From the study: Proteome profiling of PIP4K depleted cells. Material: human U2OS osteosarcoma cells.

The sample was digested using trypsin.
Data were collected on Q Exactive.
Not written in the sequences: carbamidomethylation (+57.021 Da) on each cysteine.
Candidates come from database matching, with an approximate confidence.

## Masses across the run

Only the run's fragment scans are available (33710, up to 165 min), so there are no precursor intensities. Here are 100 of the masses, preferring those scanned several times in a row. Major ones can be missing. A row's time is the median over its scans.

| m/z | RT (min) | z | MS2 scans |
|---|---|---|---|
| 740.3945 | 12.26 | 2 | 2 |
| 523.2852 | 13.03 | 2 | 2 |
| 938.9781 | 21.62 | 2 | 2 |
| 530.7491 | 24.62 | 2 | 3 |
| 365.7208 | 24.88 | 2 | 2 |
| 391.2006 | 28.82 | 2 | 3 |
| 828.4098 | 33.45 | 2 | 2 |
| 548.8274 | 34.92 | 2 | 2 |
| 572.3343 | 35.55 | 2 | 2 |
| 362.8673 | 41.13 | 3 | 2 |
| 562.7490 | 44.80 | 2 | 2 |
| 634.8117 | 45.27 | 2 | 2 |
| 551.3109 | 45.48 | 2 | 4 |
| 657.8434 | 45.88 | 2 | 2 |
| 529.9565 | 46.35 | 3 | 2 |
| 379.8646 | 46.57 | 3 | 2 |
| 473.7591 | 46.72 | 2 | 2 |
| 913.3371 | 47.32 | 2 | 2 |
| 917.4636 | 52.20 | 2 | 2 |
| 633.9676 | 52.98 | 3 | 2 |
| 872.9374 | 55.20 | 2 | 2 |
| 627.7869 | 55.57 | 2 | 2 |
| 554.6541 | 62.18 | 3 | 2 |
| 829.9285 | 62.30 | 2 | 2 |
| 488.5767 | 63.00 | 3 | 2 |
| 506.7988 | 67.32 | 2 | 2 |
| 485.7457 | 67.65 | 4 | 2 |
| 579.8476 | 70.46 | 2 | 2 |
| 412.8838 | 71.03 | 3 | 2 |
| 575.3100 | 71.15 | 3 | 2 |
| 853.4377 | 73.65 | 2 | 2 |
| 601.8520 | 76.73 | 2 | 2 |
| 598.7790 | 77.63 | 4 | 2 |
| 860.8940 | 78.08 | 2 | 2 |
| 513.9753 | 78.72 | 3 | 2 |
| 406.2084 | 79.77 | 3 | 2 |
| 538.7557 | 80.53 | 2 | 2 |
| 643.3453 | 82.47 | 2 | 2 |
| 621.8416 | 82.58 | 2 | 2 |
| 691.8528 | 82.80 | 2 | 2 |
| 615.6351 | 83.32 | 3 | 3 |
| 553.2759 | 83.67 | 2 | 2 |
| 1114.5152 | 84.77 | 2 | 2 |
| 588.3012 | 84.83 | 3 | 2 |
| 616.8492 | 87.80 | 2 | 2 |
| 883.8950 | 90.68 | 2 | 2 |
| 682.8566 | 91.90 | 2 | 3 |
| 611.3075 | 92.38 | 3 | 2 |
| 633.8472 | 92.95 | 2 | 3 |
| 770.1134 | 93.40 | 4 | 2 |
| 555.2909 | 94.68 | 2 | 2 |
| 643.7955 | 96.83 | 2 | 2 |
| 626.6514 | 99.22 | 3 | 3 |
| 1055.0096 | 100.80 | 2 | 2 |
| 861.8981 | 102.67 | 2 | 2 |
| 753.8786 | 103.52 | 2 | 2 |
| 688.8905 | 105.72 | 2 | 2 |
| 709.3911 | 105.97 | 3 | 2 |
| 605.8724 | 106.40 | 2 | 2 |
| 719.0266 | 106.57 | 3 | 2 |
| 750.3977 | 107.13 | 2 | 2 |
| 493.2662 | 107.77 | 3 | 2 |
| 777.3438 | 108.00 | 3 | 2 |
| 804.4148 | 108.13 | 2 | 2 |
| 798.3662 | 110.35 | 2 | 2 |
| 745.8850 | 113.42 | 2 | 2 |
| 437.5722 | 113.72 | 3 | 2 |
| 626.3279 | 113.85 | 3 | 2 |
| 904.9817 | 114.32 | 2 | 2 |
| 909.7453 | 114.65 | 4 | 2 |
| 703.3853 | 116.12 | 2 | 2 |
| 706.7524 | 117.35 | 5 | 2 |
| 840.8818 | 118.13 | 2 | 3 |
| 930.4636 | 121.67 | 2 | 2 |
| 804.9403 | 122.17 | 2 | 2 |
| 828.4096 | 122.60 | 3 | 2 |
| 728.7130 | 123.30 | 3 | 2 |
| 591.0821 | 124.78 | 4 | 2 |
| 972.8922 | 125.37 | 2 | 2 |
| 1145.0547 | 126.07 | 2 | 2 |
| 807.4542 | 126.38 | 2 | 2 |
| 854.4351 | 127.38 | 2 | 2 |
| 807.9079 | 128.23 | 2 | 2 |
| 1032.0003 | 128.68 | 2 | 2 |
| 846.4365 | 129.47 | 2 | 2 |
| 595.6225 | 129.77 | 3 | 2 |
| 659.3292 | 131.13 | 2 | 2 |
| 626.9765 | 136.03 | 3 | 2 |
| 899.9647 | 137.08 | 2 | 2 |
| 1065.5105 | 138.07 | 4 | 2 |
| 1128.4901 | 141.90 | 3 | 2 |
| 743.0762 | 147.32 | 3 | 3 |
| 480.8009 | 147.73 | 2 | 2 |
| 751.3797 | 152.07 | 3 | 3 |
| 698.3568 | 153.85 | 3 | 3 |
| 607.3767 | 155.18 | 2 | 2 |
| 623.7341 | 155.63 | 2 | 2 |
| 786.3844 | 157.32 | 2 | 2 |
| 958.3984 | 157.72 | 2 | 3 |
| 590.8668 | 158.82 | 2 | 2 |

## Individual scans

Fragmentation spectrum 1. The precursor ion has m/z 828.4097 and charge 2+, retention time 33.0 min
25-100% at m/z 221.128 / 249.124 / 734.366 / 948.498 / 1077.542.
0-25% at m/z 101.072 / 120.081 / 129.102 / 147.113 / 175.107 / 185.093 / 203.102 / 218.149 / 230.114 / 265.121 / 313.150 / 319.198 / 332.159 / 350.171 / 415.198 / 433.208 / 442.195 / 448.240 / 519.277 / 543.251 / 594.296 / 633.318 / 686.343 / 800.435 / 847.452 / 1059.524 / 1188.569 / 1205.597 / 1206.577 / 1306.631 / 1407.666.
Peaks accounted for: {"101.072": "imm(Q)", "120.081": "imm(F)", "129.102": "y1-H2O+", "147.113": "y1+", "175.107": "internal TT-CO", "185.093": "internal TT-H2O", "203.102": "internal TT", "218.149": "y2+", "221.128": "a2+", "230.114": "internal TQ", "249.124": "b2+", "319.198": "y3+", "332.159": "b3-H2O+", "350.171": "b3+", "433.208": "b4-H2O+", "448.240": "y4+", "519.277": "y5+", "594.296": "y11-H2O++", "633.318": "y6+", "734.366": "y7+", "847.452": "y8+", "948.498": "y9+", "1059.524": "y10-H2O+", "1077.542": "y10+", "1188.569": "y11-NH3+", "1205.597": "y11+"}
Proposed peptides:
1) TFTTQETITNAETAK: 99%
Source protein: Glucose-6-phosphate isomerase (GPI, P06744)

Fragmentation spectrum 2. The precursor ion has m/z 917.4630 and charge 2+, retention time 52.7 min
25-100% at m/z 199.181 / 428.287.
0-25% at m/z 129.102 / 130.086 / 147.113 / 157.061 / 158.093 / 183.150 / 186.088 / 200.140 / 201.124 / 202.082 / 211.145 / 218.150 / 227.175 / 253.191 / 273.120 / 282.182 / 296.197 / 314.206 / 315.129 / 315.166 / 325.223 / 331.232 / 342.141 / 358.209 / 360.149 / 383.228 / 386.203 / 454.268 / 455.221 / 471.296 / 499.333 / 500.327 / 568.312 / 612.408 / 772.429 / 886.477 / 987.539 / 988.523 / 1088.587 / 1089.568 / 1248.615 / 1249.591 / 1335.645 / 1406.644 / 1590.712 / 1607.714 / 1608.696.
Peaks accounted for: {"129.102": "y1-H2O+", "130.086": "y1-NH3+", "147.113": "y1+", "158.093": "internal NA-CO", "183.150": "internal PL-CO", "186.088": "internal NA", "199.181": "a2+", "200.140": "y2-H2O+", "201.124": "y2-NH3+", "202.082": "internal SN", "211.145": "internal PL", "218.150": "y2+", "227.175": "b2+", "273.120": "internal SNA", "282.182": "internal LAP", "296.197": "b3-H2O+", "314.206": "b3+", "315.166": "internal ISN", "331.232": "y3+", "360.149": "internal SNAS", "386.203": "internal ISNA", "428.287": "y4+", "499.333": "y5+", "568.312": "b6-H2O+", "612.408": "y6+", "772.429": "y7+", "886.477": "y8+", "987.539": "y9+", "1088.587": "y10+", "1248.615": "y11+", "1335.645": "y12+", "1406.644": "b13+", "1590.712": "y15-NH3+"}
Proposed peptides:
1) IISNASCTTNCLAPLAK: 99%
Source protein: Glyceraldehyde-3-phosphate dehydrogenase (GAPDH, P04406)

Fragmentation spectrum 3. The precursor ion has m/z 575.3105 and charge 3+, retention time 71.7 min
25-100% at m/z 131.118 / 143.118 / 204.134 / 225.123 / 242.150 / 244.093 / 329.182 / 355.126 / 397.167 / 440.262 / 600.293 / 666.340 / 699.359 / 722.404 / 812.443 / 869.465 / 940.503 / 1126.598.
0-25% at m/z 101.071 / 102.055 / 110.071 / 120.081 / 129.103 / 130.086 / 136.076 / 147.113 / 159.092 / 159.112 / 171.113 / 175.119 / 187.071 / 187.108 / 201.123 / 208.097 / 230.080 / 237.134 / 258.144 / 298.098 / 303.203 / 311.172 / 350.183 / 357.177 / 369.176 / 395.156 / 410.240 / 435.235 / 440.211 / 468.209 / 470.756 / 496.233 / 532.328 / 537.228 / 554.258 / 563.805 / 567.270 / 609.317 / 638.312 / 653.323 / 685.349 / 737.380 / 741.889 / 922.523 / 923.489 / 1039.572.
Peaks accounted for: {"101.071": "imm(Q)", "102.055": "imm(E)", "110.071": "imm(H)", "129.103": "y1-H2O+", "130.086": "y1-NH3+", "143.118": "internal GL-CO", "147.113": "y1+", "171.113": "internal GL", "187.071": "internal GE", "187.108": "y2-NH3+", "201.123": "internal LS", "204.134": "y2+", "225.123": "b2-NH3+", "237.134": "internal HV", "242.150": "b2+", "244.093": "internal GEG", "258.144": "internal GLS", "298.098": "internal CH", "303.203": "y3+", "350.183": "y6++", "357.177": "internal GEGL", "397.167": "internal VCH", "435.235": "y8++", "440.262": "y4+", "468.209": "b5-NH3+", "470.756": "y9++", "496.233": "internal VCHV", "563.805": "y11++", "600.293": "y5+", "685.349": "b7+", "699.359": "y6+", "741.889": "y15++", "812.443": "y7+", "869.465": "y8+", "940.503": "y9+", "1039.572": "y10+", "1126.598": "y11+"}
Proposed peptides:
1) LQGEGLSVAGIVCHVGK: 99%
Source protein: Dehydrogenase/reductase SDR family member 2, mitochondrial (DHRS2, Q13268)

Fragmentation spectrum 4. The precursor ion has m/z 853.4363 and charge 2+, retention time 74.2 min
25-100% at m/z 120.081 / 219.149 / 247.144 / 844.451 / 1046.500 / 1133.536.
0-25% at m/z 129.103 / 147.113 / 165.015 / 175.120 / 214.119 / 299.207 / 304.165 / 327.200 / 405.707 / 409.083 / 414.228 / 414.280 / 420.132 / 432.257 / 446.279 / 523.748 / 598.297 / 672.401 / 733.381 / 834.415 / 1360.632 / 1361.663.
Peaks accounted for: {"120.081": "imm(F)", "129.103": "y1-H2O+", "147.113": "y1+", "214.119": "internal VGG", "219.149": "a2+", "247.144": "b2+", "304.165": "internal FVG", "523.748": "y9++", "733.381": "y6+", "834.415": "y7+", "1046.500": "y9+", "1133.536": "y10+", "1360.632": "y13+"}
Proposed peptides:
1) VFVGGLSPDTSEEQIK: 90%
Source protein: Heterogeneous nuclear ribonucleoprotein D-like (HNRNPDL, O14979)

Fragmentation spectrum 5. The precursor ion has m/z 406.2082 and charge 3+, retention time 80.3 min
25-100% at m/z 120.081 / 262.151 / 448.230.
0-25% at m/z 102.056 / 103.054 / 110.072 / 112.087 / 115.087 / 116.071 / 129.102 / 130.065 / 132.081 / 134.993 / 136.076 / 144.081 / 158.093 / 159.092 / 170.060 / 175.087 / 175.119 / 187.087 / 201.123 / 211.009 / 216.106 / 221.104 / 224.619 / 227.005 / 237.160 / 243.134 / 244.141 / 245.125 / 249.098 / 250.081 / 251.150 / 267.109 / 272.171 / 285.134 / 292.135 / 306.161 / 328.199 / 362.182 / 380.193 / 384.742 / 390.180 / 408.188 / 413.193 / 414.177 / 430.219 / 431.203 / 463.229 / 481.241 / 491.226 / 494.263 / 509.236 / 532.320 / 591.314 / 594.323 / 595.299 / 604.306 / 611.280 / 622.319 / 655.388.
Peaks accounted for: {"102.056": "a1+", "110.072": "imm(H)", "112.087": "imm(R-NH3)", "120.081": "imm(F)", "158.093": "y1-NH3+", "159.092": "imm(W)", "175.119": "y1+", "216.106": "y3-NH3++", "224.619": "y3++", "243.134": "internal LE", "244.141": "y2-H2O+", "245.125": "y2-NH3+", "249.098": "b2-H2O+", "251.150": "internal HL", "262.151": "y2+", "267.109": "b2+", "362.182": "b3-H2O+", "380.193": "b3+", "430.219": "y3-H2O+", "431.203": "y3-NH3+", "448.230": "y3+", "481.241": "a4+", "491.226": "b4-H2O+", "509.236": "b4+", "594.323": "a5+", "595.299": "y4+", "604.306": "b5-H2O+", "622.319": "b5+"}
Proposed peptides:
1) EHLELFWSR: 99%
Source protein: Clathrin heavy chain 1 (CLTC, Q00610) (or a close relative)

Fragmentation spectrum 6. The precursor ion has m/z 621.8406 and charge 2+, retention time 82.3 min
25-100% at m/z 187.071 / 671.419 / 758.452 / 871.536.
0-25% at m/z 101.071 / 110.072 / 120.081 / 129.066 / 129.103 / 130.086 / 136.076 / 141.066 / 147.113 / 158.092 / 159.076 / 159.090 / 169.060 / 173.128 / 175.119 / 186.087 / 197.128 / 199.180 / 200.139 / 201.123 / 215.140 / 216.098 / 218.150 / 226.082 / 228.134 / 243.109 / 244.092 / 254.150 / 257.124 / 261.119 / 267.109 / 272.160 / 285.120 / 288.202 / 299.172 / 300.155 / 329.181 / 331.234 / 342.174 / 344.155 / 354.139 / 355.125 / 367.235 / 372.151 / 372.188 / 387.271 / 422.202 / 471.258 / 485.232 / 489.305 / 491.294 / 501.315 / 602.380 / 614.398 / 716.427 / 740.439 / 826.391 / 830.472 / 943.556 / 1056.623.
Peaks accounted for: {"101.071": "imm(Q)", "129.066": "internal AG", "158.092": "y1-NH3+", "159.076": "a2+", "169.060": "b2-H2O+", "173.128": "internal IS-CO", "175.119": "y1+", "186.087": "internal GQ", "187.071": "b2+", "200.139": "internal LN-CO", "201.123": "internal IS", "216.098": "a3+", "226.082": "b3-H2O+", "228.134": "internal LN", "244.092": "b3+", "257.124": "internal AGQ", "288.202": "y2+", "299.172": "internal GQI", "329.181": "internal QIS", "344.155": "a4+", "354.139": "b4-H2O+", "355.125": "b4-NH3+", "372.151": "b4+", "372.188": "internal SGLN", "387.271": "y3+", "485.232": "b5+", "491.294": "y9-H2O++", "501.315": "y4+", "614.398": "y5+", "671.419": "y6+", "740.439": "y7-H2O+", "758.452": "y7+", "871.536": "y8+", "1056.623": "y10+"}
Proposed peptides:
1) DAGQISGLNVLR: 99%
Source protein: Stress-70 protein, mitochondrial (HSPA9, P38646)

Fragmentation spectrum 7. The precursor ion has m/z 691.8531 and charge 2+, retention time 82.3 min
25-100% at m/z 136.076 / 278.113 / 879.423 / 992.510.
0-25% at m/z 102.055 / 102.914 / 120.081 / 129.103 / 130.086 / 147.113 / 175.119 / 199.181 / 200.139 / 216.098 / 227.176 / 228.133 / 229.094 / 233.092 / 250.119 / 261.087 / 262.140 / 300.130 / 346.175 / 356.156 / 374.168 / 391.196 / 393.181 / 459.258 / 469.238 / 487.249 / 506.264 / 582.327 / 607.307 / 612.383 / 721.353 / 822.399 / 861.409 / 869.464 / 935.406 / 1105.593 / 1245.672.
Peaks accounted for: {"129.103": "y1-H2O+", "130.086": "y1-NH3+", "136.076": "imm(Y)", "147.113": "y1+", "199.181": "internal IL-CO", "200.139": "internal NI-CO", "216.098": "internal TN", "227.176": "internal IL", "228.133": "internal NI", "250.119": "a2+", "261.087": "b2-NH3+", "262.140": "y2+", "278.113": "b2+", "374.168": "b3-NH3+", "391.196": "b3+", "393.181": "y3+", "487.249": "b4-NH3+", "506.264": "y4+", "607.307": "y5+", "721.353": "y6+", "822.399": "y7+", "861.409": "y8-H2O+", "879.423": "y8+", "992.510": "y9+", "1105.593": "y10+"}
Proposed peptides:
1) YNILGTNTIMDK: 99%
Source protein: Heterogeneous nuclear ribonucleoprotein U (HNRNPU, Q00839)

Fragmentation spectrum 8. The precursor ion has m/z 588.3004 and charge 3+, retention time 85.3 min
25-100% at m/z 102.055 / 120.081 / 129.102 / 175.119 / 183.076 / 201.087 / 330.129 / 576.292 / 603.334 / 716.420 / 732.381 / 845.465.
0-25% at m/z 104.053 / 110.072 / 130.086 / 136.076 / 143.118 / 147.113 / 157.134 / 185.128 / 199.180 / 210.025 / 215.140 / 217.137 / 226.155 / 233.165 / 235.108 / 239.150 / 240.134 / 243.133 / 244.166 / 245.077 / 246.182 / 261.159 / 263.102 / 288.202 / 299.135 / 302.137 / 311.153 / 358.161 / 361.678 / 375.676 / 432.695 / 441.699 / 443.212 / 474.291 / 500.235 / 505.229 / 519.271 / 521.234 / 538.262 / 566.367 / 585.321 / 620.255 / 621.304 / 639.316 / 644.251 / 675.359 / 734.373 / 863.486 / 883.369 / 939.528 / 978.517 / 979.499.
Peaks accounted for: {"102.055": "imm(E)", "120.081": "b2-H2O++", "129.102": "y1-H2O+", "130.086": "y1-NH3+", "147.113": "y1+", "239.150": "b2-H2O+", "240.134": "b2-NH3+", "246.182": "y2+", "299.135": "internal PSN", "358.161": "internal IED", "441.699": "b8-H2O++", "474.291": "y4+", "505.229": "internal EDFI", "538.262": "b5-NH3+", "585.321": "y5-H2O+", "603.334": "y5+", "639.316": "b6-NH3+", "644.251": "internal PSNTED", "716.420": "y6+", "845.465": "y7-H2O+", "863.486": "y7+", "883.369": "b8-NH3+", "978.517": "y8+"}
Proposed peptides:
1) QKPSNTEDFIEDIVK: 99%
Source protein: ATP-dependent DNA helicase Q1 (RECQL, P46063)

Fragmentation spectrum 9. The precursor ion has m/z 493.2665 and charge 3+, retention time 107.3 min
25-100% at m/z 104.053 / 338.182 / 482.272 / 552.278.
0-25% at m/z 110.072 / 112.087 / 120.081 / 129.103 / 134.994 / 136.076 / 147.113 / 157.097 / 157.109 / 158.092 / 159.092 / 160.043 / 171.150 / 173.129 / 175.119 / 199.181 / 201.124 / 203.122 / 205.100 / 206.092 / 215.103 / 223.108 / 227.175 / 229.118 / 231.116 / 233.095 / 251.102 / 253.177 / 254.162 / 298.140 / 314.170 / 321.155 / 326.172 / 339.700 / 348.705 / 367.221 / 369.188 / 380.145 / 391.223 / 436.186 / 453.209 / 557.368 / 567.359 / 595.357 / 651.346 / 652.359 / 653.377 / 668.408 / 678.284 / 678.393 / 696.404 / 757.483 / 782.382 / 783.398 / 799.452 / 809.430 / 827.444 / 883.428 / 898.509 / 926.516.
Peaks accounted for: {"104.053": "imm(M)", "112.087": "imm(R-NH3)", "136.076": "imm(Y)", "157.109": "y1-H2O+", "158.092": "y1-NH3+", "175.119": "y1+", "199.181": "internal LL-CO", "201.124": "internal DL-CO", "203.122": "internal MV-CO", "205.100": "internal TM-CO", "215.103": "internal VD", "227.175": "internal LL", "229.118": "internal DL", "231.116": "internal MV", "233.095": "internal TM", "254.162": "b2+", "314.170": "internal VVD", "321.155": "y2-NH3+", "326.172": "internal PDL", "338.182": "y2+", "339.700": "b6-H2O++", "348.705": "b6++", "369.188": "b3+", "436.186": "y3-NH3+", "453.209": "y3+", "482.272": "b4+", "552.278": "y4+", "567.359": "a5+", "595.357": "b5+", "651.346": "y5+", "668.408": "a6+", "678.393": "b6-H2O+", "696.404": "b6+", "782.382": "y6+", "799.452": "a7+", "809.430": "b7-H2O+", "827.444": "b7+", "883.428": "y7+", "926.516": "b8+"}
Proposed peptides:
1) RPDLLTMVVDYR: 99%
Source protein: Astrocytic phosphoprotein PEA-15 (PEA15, Q15121)

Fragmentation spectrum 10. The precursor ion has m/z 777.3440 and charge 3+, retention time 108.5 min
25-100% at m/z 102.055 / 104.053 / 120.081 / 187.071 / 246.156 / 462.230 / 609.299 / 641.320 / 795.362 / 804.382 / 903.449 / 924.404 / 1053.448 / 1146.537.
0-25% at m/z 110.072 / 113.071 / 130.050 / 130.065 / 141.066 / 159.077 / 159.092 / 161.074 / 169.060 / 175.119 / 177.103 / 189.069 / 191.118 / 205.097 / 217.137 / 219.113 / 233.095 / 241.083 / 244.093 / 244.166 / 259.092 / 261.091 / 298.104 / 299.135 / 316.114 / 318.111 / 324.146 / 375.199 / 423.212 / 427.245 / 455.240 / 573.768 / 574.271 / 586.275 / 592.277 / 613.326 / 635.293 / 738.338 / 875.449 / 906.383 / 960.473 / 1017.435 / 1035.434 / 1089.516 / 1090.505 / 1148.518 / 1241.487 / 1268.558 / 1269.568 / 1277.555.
Peaks accounted for: {"102.055": "imm(E)", "104.053": "imm(M)", "110.072": "imm(H)", "120.081": "imm(F)", "159.077": "internal GE-CO", "159.092": "imm(W)", "161.074": "internal GM-CO", "169.060": "internal GE-H2O", "175.119": "y1+", "187.071": "internal GE", "189.069": "internal GM", "191.118": "a2+", "219.113": "b2+", "233.095": "internal ME-CO", "241.083": "internal EE-H2O", "244.093": "internal GEG", "246.156": "y2+", "259.092": "internal EE", "261.091": "internal ME", "298.104": "internal EEG-H2O", "316.114": "internal EEG", "318.111": "internal EGM", "324.146": "internal HW", "375.199": "y3+", "423.212": "internal VHW", "427.245": "a4+", "455.240": "b4+", "462.230": "y4+", "573.768": "b10++", "574.271": "b10++ 13C", "586.275": "internal VHWY", "592.277": "y5-NH3+", "609.299": "y5+", "613.326": "a5+", "641.320": "b5+", "738.338": "y6+", "795.362": "y7+", "804.382": "b6+", "903.449": "b7+", "924.404": "y8+", "960.473": "b8+", "1035.434": "y9-H2O+", "1053.448": "y9+", "1089.516": "b9+", "1146.537": "b10+"}
Proposed peptides:
1) AFVHWYVGEGMEEGEFSEAR: 99%
Source protein: Tubulin alpha-1B chain (TUBA1B, P68363) (or a close relative)

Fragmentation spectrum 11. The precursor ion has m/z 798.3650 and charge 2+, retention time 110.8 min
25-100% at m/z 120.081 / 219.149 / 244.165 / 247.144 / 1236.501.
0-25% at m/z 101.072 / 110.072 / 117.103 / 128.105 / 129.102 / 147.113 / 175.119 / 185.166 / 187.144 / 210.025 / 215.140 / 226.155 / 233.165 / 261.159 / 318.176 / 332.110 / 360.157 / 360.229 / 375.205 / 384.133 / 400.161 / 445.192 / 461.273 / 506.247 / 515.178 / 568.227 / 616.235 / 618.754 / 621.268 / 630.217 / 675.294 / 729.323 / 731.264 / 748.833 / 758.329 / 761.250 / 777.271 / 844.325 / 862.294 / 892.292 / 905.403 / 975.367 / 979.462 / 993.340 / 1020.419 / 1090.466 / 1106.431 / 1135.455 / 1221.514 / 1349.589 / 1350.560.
Peaks accounted for: {"110.072": "imm(H)", "120.081": "imm(F)", "129.102": "y1-H2O+", "147.113": "y1+", "187.144": "internal IT-CO", "215.140": "internal IT", "219.149": "a2+", "226.155": "y2-H2O+", "233.165": "internal FI-CO", "244.165": "y2+", "247.144": "b2+", "261.159": "internal FI", "332.110": "internal TDD", "360.229": "b3+", "375.205": "y3+", "384.133": "internal HDM", "400.161": "internal DFH", "445.192": "internal ITDD", "461.273": "b4+", "506.247": "y4+", "568.227": "y9++", "618.754": "y10++", "621.268": "y5+", "675.294": "y11++", "748.833": "y12++", "758.329": "y6+", "905.403": "y7+", "1020.419": "y8+", "1090.466": "b9+", "1135.455": "y9+", "1221.514": "b10+", "1236.501": "y10+", "1349.589": "y11+"}
Proposed peptides:
1) VFITDDFHDMMPK: 99%
Source protein: Endoplasmin (HSP90B1, P14625)

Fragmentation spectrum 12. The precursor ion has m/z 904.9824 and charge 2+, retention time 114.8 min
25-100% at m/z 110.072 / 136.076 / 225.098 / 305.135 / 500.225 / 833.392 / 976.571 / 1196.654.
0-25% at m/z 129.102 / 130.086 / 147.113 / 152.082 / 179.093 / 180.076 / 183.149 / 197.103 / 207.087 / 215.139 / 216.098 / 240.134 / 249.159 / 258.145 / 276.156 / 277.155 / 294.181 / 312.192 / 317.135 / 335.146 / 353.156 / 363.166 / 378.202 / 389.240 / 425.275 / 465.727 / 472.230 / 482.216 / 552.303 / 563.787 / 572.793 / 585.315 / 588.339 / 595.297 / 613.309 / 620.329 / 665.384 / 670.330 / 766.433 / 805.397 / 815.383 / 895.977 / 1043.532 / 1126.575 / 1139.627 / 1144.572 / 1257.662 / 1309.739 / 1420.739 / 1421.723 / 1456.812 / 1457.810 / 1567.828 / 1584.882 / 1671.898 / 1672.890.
Peaks accounted for: {"110.072": "imm(H)", "129.102": "y1-H2O+", "130.086": "y1-NH3+", "136.076": "imm(Y)", "147.113": "y1+", "197.103": "a2+", "207.087": "b2-H2O+", "215.139": "internal IT", "216.098": "internal SQ", "225.098": "b2+", "249.159": "internal LY-CO", "258.145": "y2-H2O+", "276.156": "y2+", "277.155": "internal LY", "294.181": "internal PIT-H2O", "312.192": "internal PIT", "335.146": "b3-H2O+", "353.156": "b3+", "363.166": "internal SQF", "378.202": "internal TLY", "389.240": "y3+", "425.275": "internal PITL", "465.727": "b8++", "472.230": "a4+", "482.216": "b4-H2O+", "500.225": "b4+", "552.303": "y4+", "563.787": "b10-H2O++", "572.793": "b10++", "585.315": "a5+", "588.339": "internal PITLY", "595.297": "b5-H2O+", "613.309": "b5+", "620.329": "b11-H2O++", "665.384": "y5+", "670.330": "b6+", "766.433": "y6+", "805.397": "a7+", "815.383": "b7-H2O+", "833.392": "b7+", "895.977": "precursor-H2O++", "976.571": "y8+", "1043.532": "b9+", "1126.575": "b10-H2O+", "1139.627": "y9+", "1144.572": "b10+", "1196.654": "y10+", "1257.662": "b11+", "1309.739": "y11+", "1456.812": "y12+", "1457.810": "y12+ 13C", "1567.828": "y13-NH3+", "1671.898": "y14+", "1672.890": "y14+ 13C"}
Proposed peptides:
1) HSQFIGYPITLYLEK: 50%
2) HSQFLGYPITLYLEK: 50%
Leucine and isoleucine cannot be told apart here.
Source protein: Heat shock protein HSP 90-beta (HSP90AB1, P08238) (or a close relative)

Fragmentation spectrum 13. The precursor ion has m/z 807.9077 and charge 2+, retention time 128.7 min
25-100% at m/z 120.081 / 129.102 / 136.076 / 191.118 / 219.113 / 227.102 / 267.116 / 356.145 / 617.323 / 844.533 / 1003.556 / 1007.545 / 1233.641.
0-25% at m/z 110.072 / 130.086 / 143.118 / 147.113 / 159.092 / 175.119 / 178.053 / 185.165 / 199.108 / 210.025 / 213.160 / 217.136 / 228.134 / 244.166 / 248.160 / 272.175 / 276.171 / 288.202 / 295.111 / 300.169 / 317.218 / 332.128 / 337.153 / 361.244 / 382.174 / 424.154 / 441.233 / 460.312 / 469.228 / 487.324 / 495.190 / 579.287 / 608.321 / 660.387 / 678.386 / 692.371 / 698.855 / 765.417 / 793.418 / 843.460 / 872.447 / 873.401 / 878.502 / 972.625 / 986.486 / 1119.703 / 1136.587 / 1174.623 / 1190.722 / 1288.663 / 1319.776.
Peaks accounted for: {"120.081": "imm(F)", "129.102": "y1-H2O+", "130.086": "y1-NH3+", "136.076": "imm(Y)", "147.113": "y1+", "185.165": "internal VL-CO", "191.118": "a2+", "199.108": "internal PE-CO", "213.160": "internal VL", "219.113": "b2+", "227.102": "internal PE", "248.160": "y2+", "356.145": "internal PEE", "361.244": "y3+", "382.174": "b3+", "460.312": "y4+", "469.228": "internal PEEI", "608.321": "y11-H2O++", "617.323": "y11++", "678.386": "y6+", "698.855": "y12++", "765.417": "y7+", "878.502": "y8+", "1007.545": "y9+", "1136.587": "y10+", "1233.641": "y11+"}
Proposed peptides:
1) AFYPEEISSMVLTK: 99%
Source protein: Heat shock 70 kDa protein 1A (HSPA1A, P0DMV8) (or a close relative)

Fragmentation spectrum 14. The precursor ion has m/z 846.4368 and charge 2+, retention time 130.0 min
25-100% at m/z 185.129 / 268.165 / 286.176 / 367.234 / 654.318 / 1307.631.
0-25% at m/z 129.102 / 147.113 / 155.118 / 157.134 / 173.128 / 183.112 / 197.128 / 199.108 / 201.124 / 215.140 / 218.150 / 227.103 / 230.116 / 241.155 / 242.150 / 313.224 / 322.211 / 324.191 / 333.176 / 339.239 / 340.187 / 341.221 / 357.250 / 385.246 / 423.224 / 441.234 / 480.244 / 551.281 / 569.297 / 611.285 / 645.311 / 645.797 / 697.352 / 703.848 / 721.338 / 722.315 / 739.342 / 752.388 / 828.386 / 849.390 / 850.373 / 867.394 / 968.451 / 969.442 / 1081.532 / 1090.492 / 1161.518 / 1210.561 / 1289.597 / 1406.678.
Peaks accounted for: {"129.102": "y1-H2O+", "147.113": "y1+", "157.134": "a2+", "185.129": "b2+", "197.128": "internal VP", "199.108": "internal PE-CO", "201.124": "y2-NH3+", "215.140": "internal LT", "218.150": "y2+", "227.103": "internal PE", "268.165": "b3-H2O+", "286.176": "b3+", "333.176": "y3+", "340.187": "internal PEL", "357.250": "a4+", "367.234": "b4-H2O+", "385.246": "b4+", "441.234": "internal PELT", "480.244": "y4+", "569.297": "internal PELTQ", "611.285": "y5+", "645.311": "y11-H2O++", "645.797": "y11-NH3++", "654.318": "y11++", "697.352": "internal PELTQQ", "703.848": "y12++", "721.338": "y6-H2O+", "722.315": "y6-NH3+", "739.342": "y6+", "849.390": "y7-H2O+", "850.373": "y7-NH3+", "867.394": "y7+", "968.451": "y8+", "1081.532": "y9+", "1210.561": "y10+", "1307.631": "y11+", "1406.678": "y12+"}
Proposed peptides:
1) ALTVPELTQQMFDAK: 99%
Source protein: Tubulin beta-4B chain (TUBB4B, P68371) (or a close relative)

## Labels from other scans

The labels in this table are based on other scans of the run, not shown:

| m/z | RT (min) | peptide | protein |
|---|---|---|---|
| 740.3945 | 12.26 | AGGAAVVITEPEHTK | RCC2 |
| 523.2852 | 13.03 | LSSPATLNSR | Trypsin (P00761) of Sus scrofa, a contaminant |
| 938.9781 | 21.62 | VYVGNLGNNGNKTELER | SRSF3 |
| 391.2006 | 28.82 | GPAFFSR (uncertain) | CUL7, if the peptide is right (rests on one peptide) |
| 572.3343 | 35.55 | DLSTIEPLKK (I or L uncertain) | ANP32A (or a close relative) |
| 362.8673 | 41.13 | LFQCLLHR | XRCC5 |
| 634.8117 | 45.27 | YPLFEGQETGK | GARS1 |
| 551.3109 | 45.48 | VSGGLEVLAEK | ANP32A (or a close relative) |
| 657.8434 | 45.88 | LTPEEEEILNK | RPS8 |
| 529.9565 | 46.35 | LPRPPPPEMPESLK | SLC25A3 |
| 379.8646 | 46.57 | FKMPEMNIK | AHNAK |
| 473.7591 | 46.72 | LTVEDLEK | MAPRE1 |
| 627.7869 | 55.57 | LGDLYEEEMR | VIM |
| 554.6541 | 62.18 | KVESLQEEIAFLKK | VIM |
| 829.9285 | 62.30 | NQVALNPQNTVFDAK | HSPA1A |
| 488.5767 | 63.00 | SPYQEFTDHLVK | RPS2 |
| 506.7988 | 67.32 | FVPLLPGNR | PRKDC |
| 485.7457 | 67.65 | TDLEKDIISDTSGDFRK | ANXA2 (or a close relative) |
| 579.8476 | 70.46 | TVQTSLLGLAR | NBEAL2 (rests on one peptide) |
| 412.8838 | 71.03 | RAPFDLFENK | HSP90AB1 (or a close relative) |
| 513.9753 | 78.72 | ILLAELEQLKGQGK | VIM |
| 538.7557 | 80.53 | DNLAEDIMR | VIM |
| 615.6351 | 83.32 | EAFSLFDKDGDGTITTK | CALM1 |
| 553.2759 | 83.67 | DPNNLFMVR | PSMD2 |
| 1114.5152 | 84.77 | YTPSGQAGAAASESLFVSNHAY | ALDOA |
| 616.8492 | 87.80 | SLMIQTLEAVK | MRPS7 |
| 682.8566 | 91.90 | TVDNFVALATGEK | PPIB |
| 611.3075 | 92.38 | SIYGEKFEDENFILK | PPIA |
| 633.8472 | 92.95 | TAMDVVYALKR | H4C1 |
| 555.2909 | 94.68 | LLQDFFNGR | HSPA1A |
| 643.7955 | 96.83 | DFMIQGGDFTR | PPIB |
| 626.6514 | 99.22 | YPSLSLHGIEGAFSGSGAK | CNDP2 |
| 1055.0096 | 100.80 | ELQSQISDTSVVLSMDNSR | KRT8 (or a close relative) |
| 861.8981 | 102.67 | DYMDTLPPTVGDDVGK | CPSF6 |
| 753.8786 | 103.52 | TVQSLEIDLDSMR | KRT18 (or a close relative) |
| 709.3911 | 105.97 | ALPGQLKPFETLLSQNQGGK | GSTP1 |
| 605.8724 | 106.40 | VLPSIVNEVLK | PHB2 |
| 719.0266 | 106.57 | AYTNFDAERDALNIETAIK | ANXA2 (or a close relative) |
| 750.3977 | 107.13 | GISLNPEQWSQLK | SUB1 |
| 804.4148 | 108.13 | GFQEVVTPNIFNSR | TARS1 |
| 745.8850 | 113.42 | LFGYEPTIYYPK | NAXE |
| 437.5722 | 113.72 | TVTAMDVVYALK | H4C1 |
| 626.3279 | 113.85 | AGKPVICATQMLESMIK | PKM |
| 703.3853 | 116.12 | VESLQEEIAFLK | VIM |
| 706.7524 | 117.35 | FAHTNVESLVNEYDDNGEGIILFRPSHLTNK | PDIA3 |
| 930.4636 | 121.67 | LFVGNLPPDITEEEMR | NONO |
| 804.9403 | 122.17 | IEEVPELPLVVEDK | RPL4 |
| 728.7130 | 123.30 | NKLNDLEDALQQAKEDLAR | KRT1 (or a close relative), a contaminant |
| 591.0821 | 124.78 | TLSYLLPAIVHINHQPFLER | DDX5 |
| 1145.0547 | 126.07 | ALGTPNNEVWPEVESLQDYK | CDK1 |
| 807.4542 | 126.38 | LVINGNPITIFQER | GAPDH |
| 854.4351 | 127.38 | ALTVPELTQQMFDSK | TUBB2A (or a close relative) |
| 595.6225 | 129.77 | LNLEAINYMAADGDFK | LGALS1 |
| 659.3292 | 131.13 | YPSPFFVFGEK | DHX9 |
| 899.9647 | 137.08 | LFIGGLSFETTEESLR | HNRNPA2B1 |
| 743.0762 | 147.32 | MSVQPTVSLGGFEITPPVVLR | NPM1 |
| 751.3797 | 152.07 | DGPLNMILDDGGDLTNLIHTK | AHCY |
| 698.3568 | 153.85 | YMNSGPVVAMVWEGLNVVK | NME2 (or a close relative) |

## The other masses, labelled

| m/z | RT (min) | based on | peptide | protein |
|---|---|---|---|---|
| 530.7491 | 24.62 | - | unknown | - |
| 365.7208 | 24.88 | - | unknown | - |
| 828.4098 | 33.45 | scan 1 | TFTTQETITNAETAK | GPI |
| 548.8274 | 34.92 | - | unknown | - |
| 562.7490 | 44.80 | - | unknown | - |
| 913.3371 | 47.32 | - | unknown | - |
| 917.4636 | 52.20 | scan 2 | IISNASCTTNCLAPLAK | GAPDH |
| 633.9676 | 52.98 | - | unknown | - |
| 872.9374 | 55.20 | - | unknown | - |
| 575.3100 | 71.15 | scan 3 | LQGEGLSVAGIVCHVGK | DHRS2 |
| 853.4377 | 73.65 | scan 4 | VFVGGLSPDTSEEQIK | HNRNPDL |
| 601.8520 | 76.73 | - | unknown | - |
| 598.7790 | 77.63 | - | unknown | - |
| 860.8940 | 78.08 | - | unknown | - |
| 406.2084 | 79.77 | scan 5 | EHLELFWSR | CLTC (or a close relative) |
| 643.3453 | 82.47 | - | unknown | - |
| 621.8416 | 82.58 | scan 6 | DAGQISGLNVLR | HSPA9 |
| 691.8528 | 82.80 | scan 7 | YNILGTNTIMDK | HNRNPU |
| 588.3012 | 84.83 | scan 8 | QKPSNTEDFIEDIVK | RECQL |
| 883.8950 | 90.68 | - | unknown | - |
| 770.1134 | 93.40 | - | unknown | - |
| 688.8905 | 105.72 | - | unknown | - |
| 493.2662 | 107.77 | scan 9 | RPDLLTMVVDYR | PEA15 |
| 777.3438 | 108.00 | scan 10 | AFVHWYVGEGMEEGEFSEAR | TUBA1B (or a close relative) |
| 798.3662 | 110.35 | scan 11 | VFITDDFHDMMPK | HSP90B1 |
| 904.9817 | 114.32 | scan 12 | HSQFIGYPITLYLEK (I or L uncertain) | HSP90AB1 (or a close relative) |
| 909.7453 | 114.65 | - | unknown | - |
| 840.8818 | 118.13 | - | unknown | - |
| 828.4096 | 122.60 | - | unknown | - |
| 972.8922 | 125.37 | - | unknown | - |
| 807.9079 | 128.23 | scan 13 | AFYPEEISSMVLTK | HSPA1A (or a close relative) |
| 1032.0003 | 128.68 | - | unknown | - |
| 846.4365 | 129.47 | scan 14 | ALTVPELTQQMFDAK | TUBB4B (or a close relative) |
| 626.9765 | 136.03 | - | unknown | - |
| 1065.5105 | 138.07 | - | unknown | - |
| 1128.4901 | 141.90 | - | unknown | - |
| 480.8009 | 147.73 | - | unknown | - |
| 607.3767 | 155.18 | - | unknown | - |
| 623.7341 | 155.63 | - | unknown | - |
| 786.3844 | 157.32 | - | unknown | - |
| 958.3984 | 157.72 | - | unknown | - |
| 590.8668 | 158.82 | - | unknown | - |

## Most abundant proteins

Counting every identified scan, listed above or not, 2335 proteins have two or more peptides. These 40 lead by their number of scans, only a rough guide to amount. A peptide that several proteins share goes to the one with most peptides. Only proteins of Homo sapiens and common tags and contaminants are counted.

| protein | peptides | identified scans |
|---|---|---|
| Plectin (PLEC, Q15149) | 212 | 282 |
| Actin, cytoplasmic 1 (ACTB, P60709) | 44 | 217 |
| Neuroblast differentiation-associated protein AHNAK (AHNAK, Q09666) | 159 | 186 |
| Heat shock protein HSP 90-beta (HSP90AB1, P08238) | 55 | 185 |
| Myosin-9 (MYH9, P35579) | 95 | 141 |
| Filamin-C (FLNC, Q14315) | 104 | 138 |
| Tubulin beta chain (TUBB, P07437) | 35 | 129 |
| Vimentin (VIM, P08670) | 39 | 128 |
| Filamin-A (FLNA, P21333) | 83 | 121 |
| Heat shock cognate 71 kDa protein (HSPA8, P11142) | 39 | 120 |
| Elongation factor 1-alpha 1 (EEF1A1, P68104) (or a close relative) | 33 | 116 |
| Glyceraldehyde-3-phosphate dehydrogenase (GAPDH, P04406) | 27 | 111 |
| Alpha-enolase (ENO1, P06733) | 37 | 109 |
| Pyruvate kinase PKM (PKM, P14618) | 44 | 104 |
| Fatty acid synthase (FASN, P49327) | 78 | 102 |
| DNA-dependent protein kinase catalytic subunit (PRKDC, P78527) | 87 | 100 |
| Clathrin heavy chain 1 (CLTC, Q00610) | 69 | 97 |
| Cytoplasmic dynein 1 heavy chain 1 (DYNC1H1, Q14204) | 86 | 96 |
| Tubulin alpha-1B chain (TUBA1B, P68363) (or a close relative) | 32 | 95 |
| Alpha-actinin-1 (ACTN1, P12814) | 55 | 92 |
| Filamin-B (FLNB, O75369) | 76 | 88 |
| 60 kDa heat shock protein, mitochondrial (HSPD1, P10809) | 48 | 86 |
| Elongation factor 2 (EEF2, P13639) | 45 | 76 |
| Annexin A2 (ANXA2, P07355) | 31 | 71 |
| Talin-1 (TLN1, Q9Y490) | 56 | 70 |
| Histone H4 (H4C1, P62805) | 13 | 69 |
| Transitional endoplasmic reticulum ATPase (VCP, P55072) | 43 | 68 |
| Trypsin (P00761, Sus scrofa), a common contaminant | 17 | 66 |
| Spectrin beta chain, non-erythrocytic 1 (SPTBN1, Q01082) | 58 | 65 |
| Leucine-rich PPR motif-containing protein, mitochondrial (LRPPRC, P42704) | 56 | 64 |
| Protein disulfide-isomerase (P4HB, P07237) | 31 | 64 |
| Endoplasmic reticulum chaperone BiP (HSPA5, P11021) | 30 | 58 |
| Spectrin alpha chain, non-erythrocytic 1 (SPTAN1, Q13813) | 53 | 57 |
| Keratin, type II cytoskeletal 1 (KRT1, P04264), a common contaminant | 32 | 53 |
| Ras GTPase-activating-like protein IQGAP1 (IQGAP1, P46940) | 47 | 52 |
| Ubiquitin-like modifier-activating enzyme 1 (UBA1, P22314) | 36 | 52 |
| U5 small nuclear ribonucleoprotein 200 kDa helicase (SNRNP200, O75643) | 47 | 51 |
| Heat shock 70 kDa protein 1A (HSPA1A, P0DMV8) | 29 | 50 |
| Alpha-actinin-4 (ACTN4, O43707) | 34 | 49 |
| Heat shock protein HSP 90-alpha (HSP90AA1, P07900) | 25 | 49 |